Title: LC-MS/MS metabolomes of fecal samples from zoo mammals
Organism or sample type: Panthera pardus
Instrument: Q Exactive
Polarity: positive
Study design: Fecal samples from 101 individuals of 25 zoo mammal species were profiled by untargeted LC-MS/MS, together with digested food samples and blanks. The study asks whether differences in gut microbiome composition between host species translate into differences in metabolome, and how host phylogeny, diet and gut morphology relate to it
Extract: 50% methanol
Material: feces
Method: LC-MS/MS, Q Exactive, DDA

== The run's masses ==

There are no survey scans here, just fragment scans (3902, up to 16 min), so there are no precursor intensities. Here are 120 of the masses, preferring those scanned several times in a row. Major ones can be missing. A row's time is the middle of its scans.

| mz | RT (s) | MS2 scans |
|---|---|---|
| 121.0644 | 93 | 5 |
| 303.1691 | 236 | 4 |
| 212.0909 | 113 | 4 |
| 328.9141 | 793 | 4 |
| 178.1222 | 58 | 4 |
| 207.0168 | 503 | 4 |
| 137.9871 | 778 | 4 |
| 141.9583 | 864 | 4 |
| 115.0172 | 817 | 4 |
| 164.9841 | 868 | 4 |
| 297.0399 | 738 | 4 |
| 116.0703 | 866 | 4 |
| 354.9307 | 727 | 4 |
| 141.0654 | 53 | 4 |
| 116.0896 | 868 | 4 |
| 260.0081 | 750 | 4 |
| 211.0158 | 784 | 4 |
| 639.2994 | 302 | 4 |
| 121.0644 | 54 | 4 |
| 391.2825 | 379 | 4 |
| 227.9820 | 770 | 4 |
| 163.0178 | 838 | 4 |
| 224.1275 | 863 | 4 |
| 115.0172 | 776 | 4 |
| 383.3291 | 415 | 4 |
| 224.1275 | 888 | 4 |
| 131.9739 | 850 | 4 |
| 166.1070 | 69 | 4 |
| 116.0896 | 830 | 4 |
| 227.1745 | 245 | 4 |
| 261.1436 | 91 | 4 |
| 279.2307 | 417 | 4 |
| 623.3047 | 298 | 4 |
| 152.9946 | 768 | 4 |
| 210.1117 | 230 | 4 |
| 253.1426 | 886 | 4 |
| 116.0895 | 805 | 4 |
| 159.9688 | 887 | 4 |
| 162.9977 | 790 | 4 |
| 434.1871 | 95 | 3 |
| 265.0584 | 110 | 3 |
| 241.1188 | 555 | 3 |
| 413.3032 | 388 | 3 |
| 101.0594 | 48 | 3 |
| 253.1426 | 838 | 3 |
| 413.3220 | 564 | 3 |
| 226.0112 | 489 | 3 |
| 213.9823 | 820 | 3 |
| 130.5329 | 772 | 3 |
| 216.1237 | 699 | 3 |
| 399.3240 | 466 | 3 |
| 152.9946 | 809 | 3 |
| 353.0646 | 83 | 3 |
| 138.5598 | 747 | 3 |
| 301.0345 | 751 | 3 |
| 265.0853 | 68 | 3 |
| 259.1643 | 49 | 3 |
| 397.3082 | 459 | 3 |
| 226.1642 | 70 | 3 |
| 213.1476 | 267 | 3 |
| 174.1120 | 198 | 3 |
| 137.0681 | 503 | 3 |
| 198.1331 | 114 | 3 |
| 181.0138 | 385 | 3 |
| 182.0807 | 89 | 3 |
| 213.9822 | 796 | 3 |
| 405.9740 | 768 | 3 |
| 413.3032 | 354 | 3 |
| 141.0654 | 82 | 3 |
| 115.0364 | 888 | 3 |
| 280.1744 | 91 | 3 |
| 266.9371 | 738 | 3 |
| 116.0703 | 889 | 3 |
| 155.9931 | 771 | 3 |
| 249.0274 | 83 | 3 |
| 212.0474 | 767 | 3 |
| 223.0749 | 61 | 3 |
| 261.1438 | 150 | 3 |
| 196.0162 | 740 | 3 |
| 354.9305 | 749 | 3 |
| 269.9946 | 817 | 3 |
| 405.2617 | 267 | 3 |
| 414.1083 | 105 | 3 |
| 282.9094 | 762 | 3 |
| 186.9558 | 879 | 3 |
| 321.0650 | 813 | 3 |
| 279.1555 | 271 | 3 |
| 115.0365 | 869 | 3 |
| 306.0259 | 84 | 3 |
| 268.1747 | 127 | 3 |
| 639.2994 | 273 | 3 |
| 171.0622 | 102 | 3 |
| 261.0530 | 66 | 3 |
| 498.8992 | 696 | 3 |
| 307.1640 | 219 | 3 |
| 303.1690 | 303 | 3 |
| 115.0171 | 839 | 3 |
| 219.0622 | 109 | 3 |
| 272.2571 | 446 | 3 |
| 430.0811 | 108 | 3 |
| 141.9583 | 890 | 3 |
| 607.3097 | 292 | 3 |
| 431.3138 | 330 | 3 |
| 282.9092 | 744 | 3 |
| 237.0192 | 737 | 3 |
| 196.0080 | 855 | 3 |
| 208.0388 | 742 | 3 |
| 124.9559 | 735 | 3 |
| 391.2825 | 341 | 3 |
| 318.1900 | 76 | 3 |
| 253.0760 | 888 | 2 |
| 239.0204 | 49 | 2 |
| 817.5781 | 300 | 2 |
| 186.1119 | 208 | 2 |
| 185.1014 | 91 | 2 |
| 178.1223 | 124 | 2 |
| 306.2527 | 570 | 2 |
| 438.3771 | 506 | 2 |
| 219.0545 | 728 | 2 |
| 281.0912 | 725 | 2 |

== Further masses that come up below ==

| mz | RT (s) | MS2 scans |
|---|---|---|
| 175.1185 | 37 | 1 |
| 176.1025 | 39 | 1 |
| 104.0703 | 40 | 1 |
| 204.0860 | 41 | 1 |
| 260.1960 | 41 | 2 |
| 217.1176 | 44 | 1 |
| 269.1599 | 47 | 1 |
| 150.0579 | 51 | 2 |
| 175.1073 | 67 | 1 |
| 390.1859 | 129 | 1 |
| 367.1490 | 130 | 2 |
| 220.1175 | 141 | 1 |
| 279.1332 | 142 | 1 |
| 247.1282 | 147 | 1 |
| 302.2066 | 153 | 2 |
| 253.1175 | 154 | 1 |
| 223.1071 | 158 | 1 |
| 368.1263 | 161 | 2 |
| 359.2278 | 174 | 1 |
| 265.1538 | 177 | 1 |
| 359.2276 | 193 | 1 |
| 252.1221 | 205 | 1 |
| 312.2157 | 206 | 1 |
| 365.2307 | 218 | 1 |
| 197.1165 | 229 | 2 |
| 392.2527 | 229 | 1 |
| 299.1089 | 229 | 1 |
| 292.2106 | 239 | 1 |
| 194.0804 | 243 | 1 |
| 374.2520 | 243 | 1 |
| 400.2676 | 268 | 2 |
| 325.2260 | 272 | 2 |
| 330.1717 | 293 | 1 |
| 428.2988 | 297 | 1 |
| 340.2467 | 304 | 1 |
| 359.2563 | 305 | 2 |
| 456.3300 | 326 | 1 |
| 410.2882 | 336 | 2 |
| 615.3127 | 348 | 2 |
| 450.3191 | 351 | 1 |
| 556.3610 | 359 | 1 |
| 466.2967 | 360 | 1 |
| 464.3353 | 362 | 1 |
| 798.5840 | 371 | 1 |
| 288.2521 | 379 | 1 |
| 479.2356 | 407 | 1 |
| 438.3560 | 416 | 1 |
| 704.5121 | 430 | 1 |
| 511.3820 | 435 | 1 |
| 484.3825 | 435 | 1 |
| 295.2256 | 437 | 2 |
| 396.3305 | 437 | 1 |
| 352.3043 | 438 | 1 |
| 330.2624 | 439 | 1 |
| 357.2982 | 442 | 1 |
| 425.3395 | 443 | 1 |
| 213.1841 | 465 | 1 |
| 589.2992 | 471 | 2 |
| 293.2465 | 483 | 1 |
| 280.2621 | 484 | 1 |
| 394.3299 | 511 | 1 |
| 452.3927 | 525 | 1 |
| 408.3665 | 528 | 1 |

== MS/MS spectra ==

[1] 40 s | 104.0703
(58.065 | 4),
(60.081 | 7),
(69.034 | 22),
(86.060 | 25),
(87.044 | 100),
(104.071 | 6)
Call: gamma-Aminobutyric acid, C4H9NO2, [M+H]+, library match (level 2). SMILES O=C(O)CCCN The spectrum does not separate it from 3-aminoisobutanoic acid (CC(CN)C(=O)O).
Annotated peaks:
60.081 = C3H10N+
69.034 = C4H5O+
86.060 = C4H8NO+
87.044 = C4H7O2+
104.071 = precursor

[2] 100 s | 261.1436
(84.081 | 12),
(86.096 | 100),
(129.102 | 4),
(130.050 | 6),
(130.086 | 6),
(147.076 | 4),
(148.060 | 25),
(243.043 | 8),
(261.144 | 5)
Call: C11H20N2O5, [M+H]+: Leu-Glu or an isomer (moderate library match). CC(C)CC(N)C(=O)NC(CCC(=O)O)C(=O)O.
Annotated peaks:
84.081 = C5H10N+
86.096 = C5H12N+
129.102 = C6H13N2O+
130.050 = C5H8NO3+
130.086 = C6H12NO2+
147.076 = C5H11N2O3+
148.060 = C5H10NO4+
261.144 = precursor

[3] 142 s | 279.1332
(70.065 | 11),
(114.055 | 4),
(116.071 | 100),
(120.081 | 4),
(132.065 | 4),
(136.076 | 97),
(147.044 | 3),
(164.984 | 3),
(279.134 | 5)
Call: Putatively tyrosyl-proline (C14H18N2O4, [M+H]+): c1cc(O)ccc1CC(N)C(=O)N1CCCC1C(=O)O.
Annotated peaks:
70.065 = C4H8N+ pyrrolinium (proline/pyrrolidine immonium)
114.055 = C5H8NO2+
116.071 = C5H10NO2+
136.076 = C8H10NO+ tyrosine immonium
147.044 = C9H7O2+
279.134 = precursor

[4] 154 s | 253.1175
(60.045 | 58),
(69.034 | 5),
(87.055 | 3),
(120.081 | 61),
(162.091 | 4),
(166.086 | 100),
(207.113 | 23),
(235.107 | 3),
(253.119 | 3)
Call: Tentative: Ser-phe (C12H16N2O4, [M+H]+), NC(CO)C(=O)NC(Cc1ccccc1)C(=O)O, or a close isomer.
Annotated peaks:
60.045 = C2H6NO+
87.055 = C3H7N2O+
120.081 = C8H10N+
162.091 = C10H12NO+
166.086 = C9H12NO2+
207.113 = C11H15N2O2+
235.107 = C12H15N2O3+
253.119 = precursor

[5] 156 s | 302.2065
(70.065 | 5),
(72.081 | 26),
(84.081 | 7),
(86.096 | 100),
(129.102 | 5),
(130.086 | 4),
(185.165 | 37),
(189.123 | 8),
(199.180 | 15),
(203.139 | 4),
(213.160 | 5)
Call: Tentatively Ile-Val-Ala, CCC(C)C(N)C(=O)NC(C(=O)NC(C)C(=O)O)C(C)C or a related isomer (C14H27N3O4, [M+H]+). Estimated probability 0.51.
Structure candidates for C14H27N3O4 [M+H]+, most likely first:
Ile-Val-Ala, CCC(C)C(N)C(=O)NC(C(=O)NC(C)C(=O)O)C(C)C, p=0.24
Val-Ile-Ala, CCC(C)C(NC(=O)C(N)C(C)C)C(=O)NC(C)C(=O)O, p=0.04
Leu-Val-Ala, CC(C)CC(N)C(=O)NC(C(=O)NC(C)C(=O)O)C(C)C, p=0.03
something else, p=0.69
Annotated peaks:
70.065 = C4H8N+
72.081 = C4H10N+
84.081 = C5H10N+
86.096 = C5H12N+
129.102 = C6H13N2O+
185.165 = C10H21N2O+
189.123 = C8H17N2O3+
199.180 = C11H23N2O+
203.139 = C9H19N2O3+
213.160 = C11H21N2O2+

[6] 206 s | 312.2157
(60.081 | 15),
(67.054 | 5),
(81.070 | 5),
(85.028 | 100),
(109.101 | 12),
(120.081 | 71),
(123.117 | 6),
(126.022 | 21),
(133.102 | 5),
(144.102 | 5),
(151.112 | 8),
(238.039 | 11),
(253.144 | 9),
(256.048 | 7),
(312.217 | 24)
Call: acylcarnitine; CAR 10:2; C17H29NO4; [M+H]+.
Annotated peaks:
60.081 = C3H10N+
67.054 = C5H7+
81.070 = C6H9+
85.028 = C4H5O2+
109.101 = C8H13+
120.081 = C8H10N+
123.117 = C9H15+
133.102 = C10H13+
144.102 = C7H14NO2+
151.112 = C10H15O+
253.144 = C14H21O4+
312.217 = precursor

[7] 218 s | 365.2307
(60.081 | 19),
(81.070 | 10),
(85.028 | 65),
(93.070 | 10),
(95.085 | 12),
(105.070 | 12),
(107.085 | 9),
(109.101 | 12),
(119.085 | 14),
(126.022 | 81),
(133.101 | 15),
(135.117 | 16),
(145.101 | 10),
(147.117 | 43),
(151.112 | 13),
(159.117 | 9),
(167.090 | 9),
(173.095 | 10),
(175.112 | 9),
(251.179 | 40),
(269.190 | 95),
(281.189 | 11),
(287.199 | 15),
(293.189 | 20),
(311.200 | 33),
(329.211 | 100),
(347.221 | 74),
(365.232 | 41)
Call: [M+H]+ of C21H32O5; best candidate, uncertain: Tetrahydrocortisone, CC12CCC(O)CC1CCC1C2C(=O)CC2(C)C1CCC2(O)C(=O)CO. Estimated probability 0.58.
Structure candidates for C21H32O5 [M+H]+, most likely first:
Tetrahydrocortisone, CC12CCC(O)CC1CCC1C2C(=O)CC2(C)C1CCC2(O)C(=O)CO, p=0.58
18-Hydroxy-11-dehydrotetrahydrocorticosterone, CC12CCC(O)CC1CCC1C2C(=O)CC2(CO)C(C(=O)CO)CCC12, p=0.17
CC12C(=CC(=O)CC1O)CCC1C2CCC2(C)C1CCC2(O)C(O)CO, p=0.05
something else, p=0.20
Annotated peaks:
81.070 = C6H9+
85.028 = C4H5O2+
93.070 = C7H9+
95.085 = C7H11+
105.070 = C8H9+
107.085 = C8H11+
109.101 = C8H13+
119.085 = C9H11+
133.101 = C10H13+
135.117 = C10H15+
145.101 = C11H13+
147.117 = C11H15+
151.112 = C10H15O+
159.117 = C12H15+
173.095 = C12H13O+
175.112 = C12H15O+
251.179 = C19H23+
269.190 = C19H25O+
281.189 = C20H25O+
287.199 = C19H27O2+
293.189 = C21H25O+
311.200 = C21H27O2+
329.211 = C21H29O3+
347.221 = C21H31O4+
365.232 = precursor

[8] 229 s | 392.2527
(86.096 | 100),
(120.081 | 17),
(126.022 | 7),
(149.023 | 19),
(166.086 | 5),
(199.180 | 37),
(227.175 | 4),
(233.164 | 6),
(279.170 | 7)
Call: Tentatively Leu-Leu-Phe, CC(C)CC(N)C(=O)NC(CC(C)C)C(=O)NC(Cc1ccccc1)C(=O)O or a related isomer (C21H33N3O4, [M+H]+). Estimated probability 0.52. Class: Polypeptides.
Structure candidates for C21H33N3O4 [M+H]+, most likely first:
Leu-Leu-Phe, CC(C)CC(N)C(=O)NC(CC(C)C)C(=O)NC(Cc1ccccc1)C(=O)O, p=0.21
Ile-Leu-Phe, CCC(C)C(N)C(=O)NC(CC(C)C)C(=O)NC(Cc1ccccc1)C(=O)O, p=0.05
Leu-Ile-Phe, CCC(C)C(NC(=O)C(N)CC(C)C)C(=O)NC(Cc1ccccc1)C(=O)O, p=0.05
Ile-Ile-Phe, CCC(C)C(N)C(=O)NC(C(=O)NC(Cc1ccccc1)C(=O)O)C(C)CC, p=0.04
something else, p=0.65
Annotated peaks:
86.096 = C5H12N+
120.081 = C8H10N+
149.023 = C8H5O3+
166.086 = C9H12NO2+
199.180 = C11H23N2O+
227.175 = C12H23N2O2+
233.164 = C14H21N2O+
279.170 = C15H23N2O3+

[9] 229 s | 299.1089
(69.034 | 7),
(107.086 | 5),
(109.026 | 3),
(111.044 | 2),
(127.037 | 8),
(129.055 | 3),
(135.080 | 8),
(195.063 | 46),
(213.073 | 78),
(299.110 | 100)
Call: [M+Na]+ of C12H20O7, probably 3R-[3R-(3R-Hydroxybutyryloxy)-butyryloxy)buteric acid, CC(O)CC(=O)OC(C)CC(=O)OC(C)CC(=O)O. Estimated probability 0.71.
Structure candidates for C12H20O7 [M+Na]+, most likely first:
3R-[3R-(3R-Hydroxybutyryloxy)-butyryloxy)buteric acid, CC(O)CC(=O)OC(C)CC(=O)OC(C)CC(=O)O, p=0.71
something else, p=0.29
Annotated peaks:
69.034 = C4H5O+
107.086 = C8H11+
127.037 = C4H8NaO3+
135.080 = C9H11O+
195.063 = C8H12NaO4+
213.073 = C8H14NaO5+
299.110 = precursor

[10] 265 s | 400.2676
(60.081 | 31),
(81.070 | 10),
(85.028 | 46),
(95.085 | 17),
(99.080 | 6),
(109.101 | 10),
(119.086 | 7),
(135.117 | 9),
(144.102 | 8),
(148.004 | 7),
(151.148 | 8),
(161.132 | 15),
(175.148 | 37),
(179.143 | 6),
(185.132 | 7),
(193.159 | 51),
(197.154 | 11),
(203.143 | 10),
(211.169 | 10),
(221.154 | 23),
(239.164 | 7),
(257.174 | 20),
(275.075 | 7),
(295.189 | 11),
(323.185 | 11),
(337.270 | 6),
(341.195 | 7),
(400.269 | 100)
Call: CAR 14:2;O2, C21H37NO6, [M+H]+; acylcarnitine by its class-specific fragments.
Annotated peaks:
60.081 = C3H10N+
81.070 = C6H9+
85.028 = C4H5O2+
95.085 = C7H11+
99.080 = C6H11O+
109.101 = C8H13+
119.086 = C9H11+
135.117 = C10H15+
144.102 = C7H14NO2+
151.148 = C11H19+
161.132 = C12H17+
175.148 = C13H19+
179.143 = C12H19O+
185.132 = C14H17+
193.159 = C13H21O+
197.154 = C12H21O2+
203.143 = C14H19O+
211.169 = C13H23O2+
221.154 = C14H21O2+
239.164 = C14H23O3+
257.174 = C14H25O4+
295.189 = C17H27O4+
323.185 = C18H27O5+
341.195 = C18H29O6+
400.269 = precursor

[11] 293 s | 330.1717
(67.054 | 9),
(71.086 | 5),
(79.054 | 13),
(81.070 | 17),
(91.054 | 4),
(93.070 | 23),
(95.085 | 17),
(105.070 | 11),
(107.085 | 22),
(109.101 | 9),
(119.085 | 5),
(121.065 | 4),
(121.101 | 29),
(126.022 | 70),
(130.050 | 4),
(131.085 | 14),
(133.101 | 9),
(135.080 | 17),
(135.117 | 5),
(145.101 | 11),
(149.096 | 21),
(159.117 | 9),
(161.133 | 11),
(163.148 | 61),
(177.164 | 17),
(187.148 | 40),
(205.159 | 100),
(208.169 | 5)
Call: Tentatively the lipid FA 14:3 amide of taurine (C16H27NO4S, [M+H]+). Estimated probability 0.70.
Annotated peaks:
67.054 = C5H7+
71.086 = C5H11+
79.054 = C6H7+
81.070 = C6H9+
91.054 = C7H7+
93.070 = C7H9+
95.085 = C7H11+
105.070 = C8H9+
107.085 = C8H11+
109.101 = C8H13+
119.085 = C9H11+
121.101 = C9H13+
126.022 = C2H8NO3S+
131.085 = C10H11+
133.101 = C10H13+
135.080 = C9H11O+
135.117 = C10H15+
145.101 = C11H13+
149.096 = C10H13O+
159.117 = C12H15+
161.133 = C12H17+
163.148 = C12H19+
177.164 = C13H21+
187.148 = C14H19+
205.159 = C14H21O+
208.169 = C13H22NO+

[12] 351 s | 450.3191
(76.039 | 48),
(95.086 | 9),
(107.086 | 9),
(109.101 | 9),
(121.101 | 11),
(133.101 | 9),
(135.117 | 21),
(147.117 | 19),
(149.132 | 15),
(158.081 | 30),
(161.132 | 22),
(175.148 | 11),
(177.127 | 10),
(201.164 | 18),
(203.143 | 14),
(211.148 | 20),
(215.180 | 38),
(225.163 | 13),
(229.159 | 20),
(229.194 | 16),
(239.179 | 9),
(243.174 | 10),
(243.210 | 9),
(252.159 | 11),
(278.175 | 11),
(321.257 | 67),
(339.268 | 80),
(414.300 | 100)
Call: [M+H]+ of C26H43NO5: Glycoursodeoxycholic acid, CC(CCC(=O)NCC(=O)O)C1CCC2C3C(O)CC4CC(O)CCC4(C)C3CCC12C, or an isomer much like it. Estimated probability 0.97.
Structure candidates for C26H43NO5 [M+H]+, most likely first:
Glycoursodeoxycholic acid, CC(CCC(=O)NCC(=O)O)C1CCC2C3C(O)CC4CC(O)CCC4(C)C3CCC12C, p=0.30
glycodeoxycholic acid, CC(CCC(=O)NCC(=O)O)C1CCC2C3CCC4CC(O)CCC4(C)C3CC(O)C12C, p=0.10
Glycohyodeoxycholic acid, CC(CCC(=O)NCC(=O)O)C1CCC2C3CC(O)C4CC(O)CCC4(C)C3CCC12C, p=0.05
something else, p=0.55
Annotated peaks:
76.039 = C2H6NO2+
95.086 = C7H11+
107.086 = C8H11+
109.101 = C8H13+
121.101 = C9H13+
133.101 = C10H13+
135.117 = C10H15+
147.117 = C11H15+
149.132 = C11H17+
158.081 = C7H12NO3+
161.132 = C12H17+
175.148 = C13H19+
177.127 = C12H17O+
201.164 = C15H21+
203.143 = C14H19O+
211.148 = C16H19+
215.180 = C16H23+
225.163 = C17H21+
229.159 = C16H21O+
229.194 = C17H25+
239.179 = C18H23+
243.174 = C17H23O+
243.210 = C18H27+
252.159 = C14H22NO3+
278.175 = C16H24NO3+
321.257 = C24H33+
339.268 = C24H35O+
414.300 = C26H40NO3+

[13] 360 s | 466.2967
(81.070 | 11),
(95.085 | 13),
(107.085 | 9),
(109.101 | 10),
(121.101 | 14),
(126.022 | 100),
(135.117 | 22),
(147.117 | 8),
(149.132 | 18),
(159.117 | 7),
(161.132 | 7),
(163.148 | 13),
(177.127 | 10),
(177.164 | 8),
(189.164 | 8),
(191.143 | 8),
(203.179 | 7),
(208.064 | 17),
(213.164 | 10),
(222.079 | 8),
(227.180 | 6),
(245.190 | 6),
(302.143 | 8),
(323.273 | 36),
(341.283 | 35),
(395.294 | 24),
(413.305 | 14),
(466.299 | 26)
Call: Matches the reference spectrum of Taurolithocholic acid. Formula C26H45NO5S, ion [M+H-H2O]+, structure CC(CCC(=O)NCCS(=O)(=O)O)C1CCC2C3CCC4CC(O)CCC4(C)C3CCC12C. Stereochemistry is not determined.
Annotated peaks:
81.070 = C6H9+
95.085 = C7H11+
107.085 = C8H11+
109.101 = C8H13+
121.101 = C9H13+
126.022 = C2H8NO3S+
135.117 = C10H15+
147.117 = C11H15+
149.132 = C11H17+
159.117 = C12H15+
161.132 = C12H17+
163.148 = C12H19+
177.127 = C12H17O+
177.164 = C13H21+
189.164 = C14H21+
191.143 = C13H19O+
203.179 = C15H23+
208.064 = C7H14NO4S+
213.164 = C16H21+
222.079 = C8H16NO4S+
227.180 = C17H23+
245.190 = C17H25O+
302.143 = C14H24NO4S+
323.273 = C24H35+
341.283 = C24H37O+
466.299 = precursor

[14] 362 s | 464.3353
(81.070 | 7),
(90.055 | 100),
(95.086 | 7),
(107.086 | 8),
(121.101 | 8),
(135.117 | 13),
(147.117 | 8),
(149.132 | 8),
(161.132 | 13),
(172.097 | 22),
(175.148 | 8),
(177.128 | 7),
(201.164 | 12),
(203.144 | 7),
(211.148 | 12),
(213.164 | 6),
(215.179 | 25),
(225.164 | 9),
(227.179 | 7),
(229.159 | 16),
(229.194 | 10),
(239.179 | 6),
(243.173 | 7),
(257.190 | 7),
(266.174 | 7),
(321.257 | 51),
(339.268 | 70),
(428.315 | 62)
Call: Ala-DCA, C27H45NO5, [M+H]+, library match (level 2). SMILES C12CCC3CC(O)CCC3(C)C1CC(O)C1(C)C(C(C)CCC(=O)NC(C)C(=O)O)CCC21 The isomer Alanine conjugated chenodeoxycholic acid (CC(NC(=O)CCC(C)C1CCC2C3C(O)CC4CC(O)CCC4(C)C3CCC12C)C(=O)O) fits about as well.
Annotated peaks:
81.070 = C6H9+
90.055 = C3H8NO2+
95.086 = C7H11+
107.086 = C8H11+
121.101 = C9H13+
135.117 = C10H15+
147.117 = C11H15+
149.132 = C11H17+
161.132 = C12H17+
172.097 = C8H14NO3+
175.148 = C13H19+
177.128 = C12H17O+
201.164 = C15H21+
203.144 = C14H19O+
211.148 = C16H19+
213.164 = C16H21+
215.179 = C16H23+
225.164 = C17H21+
227.179 = C17H23+
229.159 = C16H21O+
229.194 = C17H25+
239.179 = C18H23+
243.173 = C17H23O+
257.190 = C18H25O+
266.174 = C15H24NO3+
321.257 = C24H33+
339.268 = C24H35O+
428.315 = C27H42NO3+

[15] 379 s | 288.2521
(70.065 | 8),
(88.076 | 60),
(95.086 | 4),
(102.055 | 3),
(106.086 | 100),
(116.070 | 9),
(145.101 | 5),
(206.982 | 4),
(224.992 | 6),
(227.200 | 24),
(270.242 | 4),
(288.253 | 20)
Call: Lauryl diethanolamide, C16H33NO3, [M+H]+, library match (level 2). SMILES CCCCCCCCCCCC(=O)N(CCO)CCO Branching and double-bond position are not determined by this spectrum.
Annotated peaks:
70.065 = C4H8N+
88.076 = C4H10NO+
95.086 = C7H11+
106.086 = C4H12NO2+
227.200 = C14H27O2+
270.242 = C16H32NO2+
288.253 = precursor

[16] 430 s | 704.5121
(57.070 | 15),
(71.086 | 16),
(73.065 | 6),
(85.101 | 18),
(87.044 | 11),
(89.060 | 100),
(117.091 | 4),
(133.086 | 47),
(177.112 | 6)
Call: Tentatively CCCCCCCCCCOCCOCCOCCOCCOCCOCCOCCOCCOCCOCCOCCOCCO or a related isomer (C34H70O13, [M+NH4]+). Estimated probability 0.58. Class: Organooxygen compounds.
Annotated peaks:
57.070 = C4H9+
71.086 = C5H11+
73.065 = C4H9O+
85.101 = C6H13+
87.044 = C4H7O2+
89.060 = C4H9O2+
133.086 = C6H13O3+
177.112 = C8H17O4+

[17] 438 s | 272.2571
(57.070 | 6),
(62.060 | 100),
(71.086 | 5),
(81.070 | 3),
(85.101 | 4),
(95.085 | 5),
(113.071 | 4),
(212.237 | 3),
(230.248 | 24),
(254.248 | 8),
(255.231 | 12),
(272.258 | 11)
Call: Level 3: NAE 14:0 | C16H33NO2 | [M+H]+.
Annotated peaks:
57.070 = C4H9+
62.060 = C2H8NO+
71.086 = C5H11+
95.085 = C7H11+
230.248 = C14H32NO+
254.248 = C16H32NO+
255.231 = C16H31O2+
272.258 = precursor

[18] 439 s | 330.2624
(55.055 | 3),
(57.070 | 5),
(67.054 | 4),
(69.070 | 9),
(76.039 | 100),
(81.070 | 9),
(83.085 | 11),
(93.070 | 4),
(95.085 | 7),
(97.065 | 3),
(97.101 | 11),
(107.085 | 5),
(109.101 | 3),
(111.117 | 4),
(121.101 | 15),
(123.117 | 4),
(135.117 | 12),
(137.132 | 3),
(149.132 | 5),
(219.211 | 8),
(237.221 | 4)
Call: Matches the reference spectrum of 3-hydroxyhexadecanoyl glycine. Formula C18H35NO4, ion [M+H]+, structure CCCCCCCCCCCCCC(O)CC(=O)NCC(=O)O. The spectrum does not place double bonds or branches.
Annotated peaks:
55.055 = C4H7+
57.070 = C4H9+
67.054 = C5H7+
69.070 = C5H9+
76.039 = C2H6NO2+
81.070 = C6H9+
83.085 = C6H11+
93.070 = C7H9+
95.085 = C7H11+
97.065 = C6H9O+
97.101 = C7H13+
107.085 = C8H11+
109.101 = C8H13+
111.117 = C8H15+
121.101 = C9H13+
123.117 = C9H15+
135.117 = C10H15+
137.132 = C10H17+
149.132 = C11H17+
219.211 = C16H27+
237.221 = C16H29O+

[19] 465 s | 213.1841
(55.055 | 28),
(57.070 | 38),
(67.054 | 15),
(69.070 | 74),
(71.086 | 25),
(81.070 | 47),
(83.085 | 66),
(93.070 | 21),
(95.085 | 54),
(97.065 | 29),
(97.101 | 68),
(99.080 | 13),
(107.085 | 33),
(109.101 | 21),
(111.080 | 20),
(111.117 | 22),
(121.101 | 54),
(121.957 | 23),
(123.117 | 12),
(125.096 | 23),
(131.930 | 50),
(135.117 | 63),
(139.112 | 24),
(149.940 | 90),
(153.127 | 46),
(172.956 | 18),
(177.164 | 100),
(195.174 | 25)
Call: Tentatively delta-Tridecalactone, CCCCCCCCC1CCCC(=O)O1 or a related isomer (C13H24O2, [M+H]+). Estimated probability 0.57.
Annotated peaks:
55.055 = C4H7+
57.070 = C4H9+
67.054 = C5H7+
69.070 = C5H9+
71.086 = C5H11+
81.070 = C6H9+
83.085 = C6H11+
93.070 = C7H9+
95.085 = C7H11+
97.065 = C6H9O+
97.101 = C7H13+
99.080 = C6H11O+
107.085 = C8H11+
109.101 = C8H13+
111.080 = C7H11O+
111.117 = C8H15+
123.117 = C9H15+
125.096 = C8H13O+
135.117 = C10H15+
139.112 = C9H15O+
153.127 = C10H17O+
177.164 = C13H21+
195.174 = C13H23O+

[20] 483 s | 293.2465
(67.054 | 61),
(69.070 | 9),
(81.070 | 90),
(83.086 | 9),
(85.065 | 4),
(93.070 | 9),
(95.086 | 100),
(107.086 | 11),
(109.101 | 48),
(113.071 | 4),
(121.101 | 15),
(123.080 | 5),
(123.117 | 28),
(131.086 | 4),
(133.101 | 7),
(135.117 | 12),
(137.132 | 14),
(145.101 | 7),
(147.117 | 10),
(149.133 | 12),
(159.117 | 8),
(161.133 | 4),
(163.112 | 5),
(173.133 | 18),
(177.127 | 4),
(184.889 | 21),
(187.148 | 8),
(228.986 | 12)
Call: Tentatively the lipid FA 18:3 methyl ester (C19H32O2, [M+H]+). Estimated probability 0.58.
Annotated peaks:
67.054 = C5H7+
69.070 = C5H9+
81.070 = C6H9+
83.086 = C6H11+
93.070 = C7H9+
95.086 = C7H11+
107.086 = C8H11+
109.101 = C8H13+
121.101 = C9H13+
123.080 = C8H11O+
123.117 = C9H15+
133.101 = C10H13+
135.117 = C10H15+
137.132 = C10H17+
145.101 = C11H13+
147.117 = C11H15+
149.133 = C11H17+
159.117 = C12H15+
163.112 = C11H15O+

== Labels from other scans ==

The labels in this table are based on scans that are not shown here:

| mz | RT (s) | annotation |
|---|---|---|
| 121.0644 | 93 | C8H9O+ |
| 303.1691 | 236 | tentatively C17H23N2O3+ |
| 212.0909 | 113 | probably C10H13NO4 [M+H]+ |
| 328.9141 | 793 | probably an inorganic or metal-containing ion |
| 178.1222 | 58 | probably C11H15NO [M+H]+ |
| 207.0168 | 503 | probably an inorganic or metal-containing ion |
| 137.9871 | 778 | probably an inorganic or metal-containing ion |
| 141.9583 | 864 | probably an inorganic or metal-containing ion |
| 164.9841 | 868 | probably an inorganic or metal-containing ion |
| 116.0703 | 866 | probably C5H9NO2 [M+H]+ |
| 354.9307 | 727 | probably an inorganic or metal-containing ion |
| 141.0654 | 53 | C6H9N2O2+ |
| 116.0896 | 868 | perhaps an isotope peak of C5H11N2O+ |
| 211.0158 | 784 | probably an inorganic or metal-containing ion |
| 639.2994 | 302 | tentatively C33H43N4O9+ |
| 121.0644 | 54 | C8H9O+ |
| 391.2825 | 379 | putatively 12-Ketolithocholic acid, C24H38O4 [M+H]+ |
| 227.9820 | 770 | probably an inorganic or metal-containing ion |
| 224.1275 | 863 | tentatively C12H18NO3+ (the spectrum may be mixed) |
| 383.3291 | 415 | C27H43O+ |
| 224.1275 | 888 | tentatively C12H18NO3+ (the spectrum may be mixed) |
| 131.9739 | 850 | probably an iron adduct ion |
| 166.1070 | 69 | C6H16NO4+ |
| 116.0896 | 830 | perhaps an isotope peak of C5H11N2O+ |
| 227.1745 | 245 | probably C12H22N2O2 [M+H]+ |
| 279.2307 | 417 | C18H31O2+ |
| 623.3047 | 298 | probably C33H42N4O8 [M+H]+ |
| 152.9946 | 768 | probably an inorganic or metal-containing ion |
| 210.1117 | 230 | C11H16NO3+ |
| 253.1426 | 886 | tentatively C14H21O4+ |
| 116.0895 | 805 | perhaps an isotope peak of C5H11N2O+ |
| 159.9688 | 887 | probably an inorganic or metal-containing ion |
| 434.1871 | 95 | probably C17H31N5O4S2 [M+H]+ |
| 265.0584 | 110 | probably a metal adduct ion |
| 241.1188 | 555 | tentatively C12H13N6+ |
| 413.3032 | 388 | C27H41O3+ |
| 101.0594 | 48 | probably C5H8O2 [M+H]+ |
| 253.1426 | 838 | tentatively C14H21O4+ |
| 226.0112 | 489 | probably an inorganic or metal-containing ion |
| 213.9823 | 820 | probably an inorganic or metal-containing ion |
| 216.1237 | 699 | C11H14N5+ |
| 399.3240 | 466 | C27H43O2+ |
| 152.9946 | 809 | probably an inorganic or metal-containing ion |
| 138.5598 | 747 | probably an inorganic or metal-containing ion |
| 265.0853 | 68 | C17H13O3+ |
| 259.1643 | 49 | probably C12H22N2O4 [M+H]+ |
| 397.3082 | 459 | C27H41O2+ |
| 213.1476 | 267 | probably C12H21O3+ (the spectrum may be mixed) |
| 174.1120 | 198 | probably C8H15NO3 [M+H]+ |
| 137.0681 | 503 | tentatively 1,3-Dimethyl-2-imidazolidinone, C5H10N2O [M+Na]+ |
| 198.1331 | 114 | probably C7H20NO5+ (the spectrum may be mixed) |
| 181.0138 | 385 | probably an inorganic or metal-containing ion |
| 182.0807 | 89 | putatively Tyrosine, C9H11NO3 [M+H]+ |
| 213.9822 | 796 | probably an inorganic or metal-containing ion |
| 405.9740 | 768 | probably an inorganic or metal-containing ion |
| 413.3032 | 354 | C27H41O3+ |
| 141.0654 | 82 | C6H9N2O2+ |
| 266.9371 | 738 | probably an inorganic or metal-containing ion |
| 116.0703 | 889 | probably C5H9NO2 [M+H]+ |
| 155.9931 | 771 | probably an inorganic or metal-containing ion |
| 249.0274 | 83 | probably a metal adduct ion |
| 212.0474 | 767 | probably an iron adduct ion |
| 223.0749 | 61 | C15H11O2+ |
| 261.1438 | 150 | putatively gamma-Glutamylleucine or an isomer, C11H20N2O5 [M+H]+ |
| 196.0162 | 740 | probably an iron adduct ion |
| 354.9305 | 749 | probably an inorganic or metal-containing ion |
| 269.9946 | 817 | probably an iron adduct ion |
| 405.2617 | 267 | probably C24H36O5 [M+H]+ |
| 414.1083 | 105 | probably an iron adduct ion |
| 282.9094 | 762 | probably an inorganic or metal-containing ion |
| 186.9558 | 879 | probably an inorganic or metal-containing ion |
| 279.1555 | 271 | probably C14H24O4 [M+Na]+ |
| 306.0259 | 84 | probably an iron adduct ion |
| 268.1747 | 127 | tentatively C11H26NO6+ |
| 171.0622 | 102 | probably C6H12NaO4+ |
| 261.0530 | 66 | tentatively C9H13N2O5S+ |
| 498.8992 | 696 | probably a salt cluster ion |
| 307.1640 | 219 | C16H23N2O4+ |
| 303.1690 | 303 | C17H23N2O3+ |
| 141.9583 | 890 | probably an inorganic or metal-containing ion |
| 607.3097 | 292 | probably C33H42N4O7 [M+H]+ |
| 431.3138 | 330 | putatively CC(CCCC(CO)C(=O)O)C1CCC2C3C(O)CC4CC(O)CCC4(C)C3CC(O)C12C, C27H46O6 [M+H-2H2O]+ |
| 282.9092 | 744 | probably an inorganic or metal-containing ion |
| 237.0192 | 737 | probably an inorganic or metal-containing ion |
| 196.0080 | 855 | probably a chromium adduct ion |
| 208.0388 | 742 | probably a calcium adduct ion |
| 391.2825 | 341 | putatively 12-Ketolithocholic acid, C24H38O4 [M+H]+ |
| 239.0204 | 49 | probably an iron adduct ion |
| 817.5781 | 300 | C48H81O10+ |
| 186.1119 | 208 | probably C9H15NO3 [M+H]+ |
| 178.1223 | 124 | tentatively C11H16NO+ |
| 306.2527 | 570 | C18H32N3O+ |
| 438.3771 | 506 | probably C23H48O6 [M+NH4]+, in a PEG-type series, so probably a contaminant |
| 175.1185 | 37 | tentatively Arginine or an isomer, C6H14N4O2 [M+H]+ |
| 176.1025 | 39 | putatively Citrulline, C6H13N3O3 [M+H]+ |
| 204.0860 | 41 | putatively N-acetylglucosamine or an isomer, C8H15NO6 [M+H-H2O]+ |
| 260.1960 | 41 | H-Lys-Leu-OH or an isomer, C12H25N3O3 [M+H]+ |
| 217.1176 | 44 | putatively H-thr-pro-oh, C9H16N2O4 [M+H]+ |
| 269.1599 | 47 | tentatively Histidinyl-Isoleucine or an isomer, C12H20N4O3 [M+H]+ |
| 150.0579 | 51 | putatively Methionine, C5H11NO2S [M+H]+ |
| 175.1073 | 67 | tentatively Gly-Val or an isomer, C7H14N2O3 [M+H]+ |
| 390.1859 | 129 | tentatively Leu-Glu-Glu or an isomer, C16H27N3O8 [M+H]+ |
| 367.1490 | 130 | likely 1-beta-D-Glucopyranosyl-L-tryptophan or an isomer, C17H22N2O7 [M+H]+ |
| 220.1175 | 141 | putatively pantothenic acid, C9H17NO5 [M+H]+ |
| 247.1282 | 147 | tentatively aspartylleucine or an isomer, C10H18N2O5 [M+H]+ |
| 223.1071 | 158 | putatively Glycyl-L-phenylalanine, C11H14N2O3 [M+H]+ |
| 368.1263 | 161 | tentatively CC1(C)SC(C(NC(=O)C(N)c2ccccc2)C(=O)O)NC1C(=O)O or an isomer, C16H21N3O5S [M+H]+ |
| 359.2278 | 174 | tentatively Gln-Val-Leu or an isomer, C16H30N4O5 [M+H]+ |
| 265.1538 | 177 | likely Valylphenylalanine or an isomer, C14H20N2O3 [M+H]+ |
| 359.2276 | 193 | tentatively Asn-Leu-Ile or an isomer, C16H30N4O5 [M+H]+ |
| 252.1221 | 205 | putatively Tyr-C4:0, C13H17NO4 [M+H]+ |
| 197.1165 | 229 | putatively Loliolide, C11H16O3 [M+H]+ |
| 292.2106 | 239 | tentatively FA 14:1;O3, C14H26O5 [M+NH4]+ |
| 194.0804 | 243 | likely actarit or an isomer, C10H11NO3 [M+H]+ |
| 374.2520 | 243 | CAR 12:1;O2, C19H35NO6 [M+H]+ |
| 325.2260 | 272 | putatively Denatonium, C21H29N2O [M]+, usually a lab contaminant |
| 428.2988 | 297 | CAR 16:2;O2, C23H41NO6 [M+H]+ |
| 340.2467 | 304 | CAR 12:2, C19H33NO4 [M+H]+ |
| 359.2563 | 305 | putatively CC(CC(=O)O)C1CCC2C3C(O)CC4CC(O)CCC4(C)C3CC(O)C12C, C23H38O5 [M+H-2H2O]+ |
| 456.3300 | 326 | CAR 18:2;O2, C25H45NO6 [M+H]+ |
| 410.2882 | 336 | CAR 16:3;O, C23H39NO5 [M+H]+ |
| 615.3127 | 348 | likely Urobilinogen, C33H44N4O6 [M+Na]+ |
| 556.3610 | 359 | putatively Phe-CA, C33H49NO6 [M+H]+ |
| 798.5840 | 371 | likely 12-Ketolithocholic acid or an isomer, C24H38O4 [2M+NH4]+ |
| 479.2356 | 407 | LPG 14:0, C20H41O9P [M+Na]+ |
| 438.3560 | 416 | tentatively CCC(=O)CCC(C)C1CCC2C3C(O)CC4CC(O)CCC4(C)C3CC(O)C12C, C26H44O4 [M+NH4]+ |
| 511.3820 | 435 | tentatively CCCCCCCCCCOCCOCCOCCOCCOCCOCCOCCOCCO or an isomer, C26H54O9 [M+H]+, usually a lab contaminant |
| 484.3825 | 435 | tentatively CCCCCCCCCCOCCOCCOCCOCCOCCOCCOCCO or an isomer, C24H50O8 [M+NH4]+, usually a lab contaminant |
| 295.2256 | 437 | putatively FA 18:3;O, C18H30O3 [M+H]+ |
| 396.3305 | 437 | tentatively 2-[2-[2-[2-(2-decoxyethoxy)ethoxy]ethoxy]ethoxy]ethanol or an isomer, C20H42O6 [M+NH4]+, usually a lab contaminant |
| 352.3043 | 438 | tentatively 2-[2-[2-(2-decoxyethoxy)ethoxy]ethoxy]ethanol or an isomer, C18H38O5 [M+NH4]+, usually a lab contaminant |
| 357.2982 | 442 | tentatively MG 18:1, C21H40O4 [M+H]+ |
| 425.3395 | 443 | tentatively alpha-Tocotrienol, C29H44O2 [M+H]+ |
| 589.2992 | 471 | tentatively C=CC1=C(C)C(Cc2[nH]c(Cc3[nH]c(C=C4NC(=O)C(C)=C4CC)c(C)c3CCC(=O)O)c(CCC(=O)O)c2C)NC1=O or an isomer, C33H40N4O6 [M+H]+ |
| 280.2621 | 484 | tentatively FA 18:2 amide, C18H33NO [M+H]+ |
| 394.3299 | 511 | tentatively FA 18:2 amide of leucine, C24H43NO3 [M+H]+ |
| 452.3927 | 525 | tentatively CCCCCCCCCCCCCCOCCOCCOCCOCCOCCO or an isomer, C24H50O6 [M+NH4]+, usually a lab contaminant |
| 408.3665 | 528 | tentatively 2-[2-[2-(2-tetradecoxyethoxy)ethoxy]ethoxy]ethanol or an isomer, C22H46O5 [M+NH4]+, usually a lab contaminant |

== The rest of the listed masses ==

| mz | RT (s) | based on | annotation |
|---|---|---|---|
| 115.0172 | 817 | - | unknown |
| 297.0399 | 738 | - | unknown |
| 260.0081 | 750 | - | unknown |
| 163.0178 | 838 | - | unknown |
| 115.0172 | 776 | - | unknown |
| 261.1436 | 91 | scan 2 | tentatively Leu-Glu or an isomer, C11H20N2O5 [M+H]+ |
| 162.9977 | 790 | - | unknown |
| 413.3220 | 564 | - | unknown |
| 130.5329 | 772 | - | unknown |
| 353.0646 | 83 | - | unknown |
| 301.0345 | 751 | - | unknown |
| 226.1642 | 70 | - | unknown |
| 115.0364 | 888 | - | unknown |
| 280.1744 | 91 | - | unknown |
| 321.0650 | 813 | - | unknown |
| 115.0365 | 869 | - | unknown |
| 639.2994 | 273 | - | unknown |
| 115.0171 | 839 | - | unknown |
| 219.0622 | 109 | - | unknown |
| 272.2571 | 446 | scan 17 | NAE 14:0, C16H33NO2 [M+H]+ |
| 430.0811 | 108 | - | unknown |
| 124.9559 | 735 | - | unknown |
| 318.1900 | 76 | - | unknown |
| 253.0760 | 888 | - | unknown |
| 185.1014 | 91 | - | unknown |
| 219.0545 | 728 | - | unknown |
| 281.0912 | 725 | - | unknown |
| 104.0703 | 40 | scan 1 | putatively gamma-Aminobutyric acid or an isomer, C4H9NO2 [M+H]+ |
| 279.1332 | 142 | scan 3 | putatively tyrosyl-proline, C14H18N2O4 [M+H]+ |
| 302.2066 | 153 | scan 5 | tentatively Ile-Val-Ala or an isomer, C14H27N3O4 [M+H]+ |
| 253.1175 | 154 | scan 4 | tentatively Ser-phe or an isomer, C12H16N2O4 [M+H]+ |
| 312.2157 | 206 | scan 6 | CAR 10:2, C17H29NO4 [M+H]+ |
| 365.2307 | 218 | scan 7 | tentatively Tetrahydrocortisone, C21H32O5 [M+H]+ |
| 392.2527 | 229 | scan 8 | tentatively Leu-Leu-Phe or an isomer, C21H33N3O4 [M+H]+ |
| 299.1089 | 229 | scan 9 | likely 3R-[3R-(3R-Hydroxybutyryloxy)-butyryloxy)buteric acid, C12H20O7 [M+Na]+ |
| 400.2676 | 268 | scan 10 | CAR 14:2;O2, C21H37NO6 [M+H]+ |
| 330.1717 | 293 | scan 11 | tentatively FA 14:3 amide of taurine, C16H27NO4S [M+H]+ |
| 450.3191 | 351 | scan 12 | Glycoursodeoxycholic acid or an isomer, C26H43NO5 [M+H]+ |
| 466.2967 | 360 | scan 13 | putatively Taurolithocholic acid, C26H45NO5S [M+H-H2O]+ |
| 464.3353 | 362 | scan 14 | putatively Ala-DCA or an isomer, C27H45NO5 [M+H]+ |
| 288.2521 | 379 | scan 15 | putatively Lauryl diethanolamide or an isomer, C16H33NO3 [M+H]+, usually a lab contaminant |
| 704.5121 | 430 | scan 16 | tentatively CCCCCCCCCCOCCOCCOCCOCCOCCOCCOCCOCCOCCOCCOCCOCCO or an isomer, C34H70O13 [M+NH4]+, usually a lab contaminant |
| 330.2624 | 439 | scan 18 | putatively 3-hydroxyhexadecanoyl glycine or an isomer, C18H35NO4 [M+H]+ |
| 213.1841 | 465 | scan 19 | tentatively delta-Tridecalactone or an isomer, C13H24O2 [M+H]+ |
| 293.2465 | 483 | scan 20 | tentatively FA 18:3 methyl ester, C19H32O2 [M+H]+ |

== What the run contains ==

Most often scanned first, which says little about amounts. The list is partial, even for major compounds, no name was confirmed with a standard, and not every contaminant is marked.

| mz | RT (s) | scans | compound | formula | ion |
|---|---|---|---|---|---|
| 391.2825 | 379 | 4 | putatively 12-Ketolithocholic acid | C24H38O4 | [M+H]+ |
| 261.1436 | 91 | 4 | tentatively Leu-Glu or an isomer | C11H20N2O5 | [M+H]+ |
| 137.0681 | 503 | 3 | tentatively 1,3-Dimethyl-2-imidazolidinone | C5H10N2O | [M+Na]+ |
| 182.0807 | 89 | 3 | putatively Tyrosine | C9H11NO3 | [M+H]+ |
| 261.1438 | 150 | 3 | putatively gamma-Glutamylleucine or an isomer | C11H20N2O5 | [M+H]+ |
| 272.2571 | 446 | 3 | NAE 14:0 | C16H33NO2 | [M+H]+ |
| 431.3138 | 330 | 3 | putatively CC(CCCC(CO)C(=O)O)C1CCC2C3C(O)CC4CC(O)CCC4(C)C3CC(O)C12C | C27H46O6 | [M+H-2H2O]+ |
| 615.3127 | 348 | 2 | likely Urobilinogen | C33H44N4O6 | [M+Na]+ |
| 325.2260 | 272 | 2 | putatively Denatonium, usually a lab contaminant | C21H29N2O | [M]+ |
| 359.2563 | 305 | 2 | putatively CC(CC(=O)O)C1CCC2C3C(O)CC4CC(O)CCC4(C)C3CC(O)C12C | C23H38O5 | [M+H-2H2O]+ |
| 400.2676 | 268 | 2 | CAR 14:2;O2 | C21H37NO6 | [M+H]+ |
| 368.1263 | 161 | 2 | tentatively CC1(C)SC(C(NC(=O)C(N)c2ccccc2)C(=O)O)NC1C(=O)O or an isomer | C16H21N3O5S | [M+H]+ |
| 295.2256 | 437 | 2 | putatively FA 18:3;O | C18H30O3 | [M+H]+ |
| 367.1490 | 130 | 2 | likely 1-beta-D-Glucopyranosyl-L-tryptophan or an isomer | C17H22N2O7 | [M+H]+ |
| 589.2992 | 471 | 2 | tentatively C=CC1=C(C)C(Cc2[nH]c(Cc3[nH]c(C=C4NC(=O)C(C)=C4CC)c(C)c3CCC(=O)O)c(CCC(=O)O)c2C)NC1=O or an isomer | C33H40N4O6 | [M+H]+ |
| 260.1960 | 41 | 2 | H-Lys-Leu-OH or an isomer | C12H25N3O3 | [M+H]+ |
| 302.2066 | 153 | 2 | tentatively Ile-Val-Ala or an isomer | C14H27N3O4 | [M+H]+ |
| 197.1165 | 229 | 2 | putatively Loliolide | C11H16O3 | [M+H]+ |
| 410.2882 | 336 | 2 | CAR 16:3;O | C23H39NO5 | [M+H]+ |
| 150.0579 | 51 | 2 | putatively Methionine | C5H11NO2S | [M+H]+ |
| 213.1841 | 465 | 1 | tentatively delta-Tridecalactone or an isomer | C13H24O2 | [M+H]+ |
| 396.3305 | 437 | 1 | tentatively 2-[2-[2-[2-(2-decoxyethoxy)ethoxy]ethoxy]ethoxy]ethanol or an isomer, usually a lab contaminant | C20H42O6 | [M+NH4]+ |
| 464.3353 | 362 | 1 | putatively Ala-DCA or an isomer | C27H45NO5 | [M+H]+ |
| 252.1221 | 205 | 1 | putatively Tyr-C4:0 | C13H17NO4 | [M+H]+ |
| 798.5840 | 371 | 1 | likely 12-Ketolithocholic acid or an isomer | C24H38O4 | [2M+NH4]+ |
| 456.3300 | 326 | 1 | CAR 18:2;O2 | C25H45NO6 | [M+H]+ |
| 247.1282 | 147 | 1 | tentatively aspartylleucine or an isomer | C10H18N2O5 | [M+H]+ |
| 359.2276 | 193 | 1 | tentatively Asn-Leu-Ile or an isomer | C16H30N4O5 | [M+H]+ |
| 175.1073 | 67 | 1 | tentatively Gly-Val or an isomer | C7H14N2O3 | [M+H]+ |
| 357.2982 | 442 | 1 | tentatively MG 18:1 | C21H40O4 | [M+H]+ |
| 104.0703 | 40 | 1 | putatively gamma-Aminobutyric acid or an isomer | C4H9NO2 | [M+H]+ |
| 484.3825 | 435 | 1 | tentatively CCCCCCCCCCOCCOCCOCCOCCOCCOCCOCCO or an isomer, usually a lab contaminant | C24H50O8 | [M+NH4]+ |
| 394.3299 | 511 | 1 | tentatively FA 18:2 amide of leucine | C24H43NO3 | [M+H]+ |
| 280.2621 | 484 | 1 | tentatively FA 18:2 amide | C18H33NO | [M+H]+ |
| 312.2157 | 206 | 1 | CAR 10:2 | C17H29NO4 | [M+H]+ |
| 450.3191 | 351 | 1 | Glycoursodeoxycholic acid or an isomer | C26H43NO5 | [M+H]+ |
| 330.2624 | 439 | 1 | putatively 3-hydroxyhexadecanoyl glycine or an isomer | C18H35NO4 | [M+H]+ |
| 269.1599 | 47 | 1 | tentatively Histidinyl-Isoleucine or an isomer | C12H20N4O3 | [M+H]+ |
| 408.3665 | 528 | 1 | tentatively 2-[2-[2-(2-tetradecoxyethoxy)ethoxy]ethoxy]ethanol or an isomer, usually a lab contaminant | C22H46O5 | [M+NH4]+ |
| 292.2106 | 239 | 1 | tentatively FA 14:1;O3 | C14H26O5 | [M+NH4]+ |
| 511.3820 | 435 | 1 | tentatively CCCCCCCCCCOCCOCCOCCOCCOCCOCCOCCOCCO or an isomer, usually a lab contaminant | C26H54O9 | [M+H]+ |
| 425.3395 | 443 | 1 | tentatively alpha-Tocotrienol | C29H44O2 | [M+H]+ |
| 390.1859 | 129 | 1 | tentatively Leu-Glu-Glu or an isomer | C16H27N3O8 | [M+H]+ |
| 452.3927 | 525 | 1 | tentatively CCCCCCCCCCCCCCOCCOCCOCCOCCOCCO or an isomer, usually a lab contaminant | C24H50O6 | [M+NH4]+ |
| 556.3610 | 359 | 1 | putatively Phe-CA | C33H49NO6 | [M+H]+ |
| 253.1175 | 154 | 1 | tentatively Ser-phe or an isomer | C12H16N2O4 | [M+H]+ |
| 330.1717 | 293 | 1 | tentatively FA 14:3 amide of taurine | C16H27NO4S | [M+H]+ |
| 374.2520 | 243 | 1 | CAR 12:1;O2 | C19H35NO6 | [M+H]+ |
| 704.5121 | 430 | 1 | tentatively CCCCCCCCCCOCCOCCOCCOCCOCCOCCOCCOCCOCCOCCOCCOCCO or an isomer, usually a lab contaminant | C34H70O13 | [M+NH4]+ |
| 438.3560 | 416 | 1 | tentatively CCC(=O)CCC(C)C1CCC2C3C(O)CC4CC(O)CCC4(C)C3CC(O)C12C | C26H44O4 | [M+NH4]+ |
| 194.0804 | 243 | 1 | likely actarit or an isomer | C10H11NO3 | [M+H]+ |
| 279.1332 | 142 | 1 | putatively tyrosyl-proline | C14H18N2O4 | [M+H]+ |
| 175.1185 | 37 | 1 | tentatively Arginine or an isomer | C6H14N4O2 | [M+H]+ |
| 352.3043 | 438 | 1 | tentatively 2-[2-[2-(2-decoxyethoxy)ethoxy]ethoxy]ethanol or an isomer, usually a lab contaminant | C18H38O5 | [M+NH4]+ |
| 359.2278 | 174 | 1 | tentatively Gln-Val-Leu or an isomer | C16H30N4O5 | [M+H]+ |
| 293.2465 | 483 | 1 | tentatively FA 18:3 methyl ester | C19H32O2 | [M+H]+ |
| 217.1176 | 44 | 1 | putatively H-thr-pro-oh | C9H16N2O4 | [M+H]+ |
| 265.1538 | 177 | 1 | likely Valylphenylalanine or an isomer | C14H20N2O3 | [M+H]+ |
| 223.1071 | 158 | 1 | putatively Glycyl-L-phenylalanine | C11H14N2O3 | [M+H]+ |
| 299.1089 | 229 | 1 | likely 3R-[3R-(3R-Hydroxybutyryloxy)-butyryloxy)buteric acid | C12H20O7 | [M+Na]+ |
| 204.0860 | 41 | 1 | putatively N-acetylglucosamine or an isomer | C8H15NO6 | [M+H-H2O]+ |
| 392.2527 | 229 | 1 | tentatively Leu-Leu-Phe or an isomer | C21H33N3O4 | [M+H]+ |
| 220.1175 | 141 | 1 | putatively pantothenic acid | C9H17NO5 | [M+H]+ |
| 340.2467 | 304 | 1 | CAR 12:2 | C19H33NO4 | [M+H]+ |
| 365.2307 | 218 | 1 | tentatively Tetrahydrocortisone | C21H32O5 | [M+H]+ |
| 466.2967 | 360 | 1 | putatively Taurolithocholic acid | C26H45NO5S | [M+H-H2O]+ |
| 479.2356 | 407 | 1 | LPG 14:0 | C20H41O9P | [M+Na]+ |
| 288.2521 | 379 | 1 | putatively Lauryl diethanolamide or an isomer, usually a lab contaminant | C16H33NO3 | [M+H]+ |
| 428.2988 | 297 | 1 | CAR 16:2;O2 | C23H41NO6 | [M+H]+ |
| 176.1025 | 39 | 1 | putatively Citrulline | C6H13N3O3 | [M+H]+ |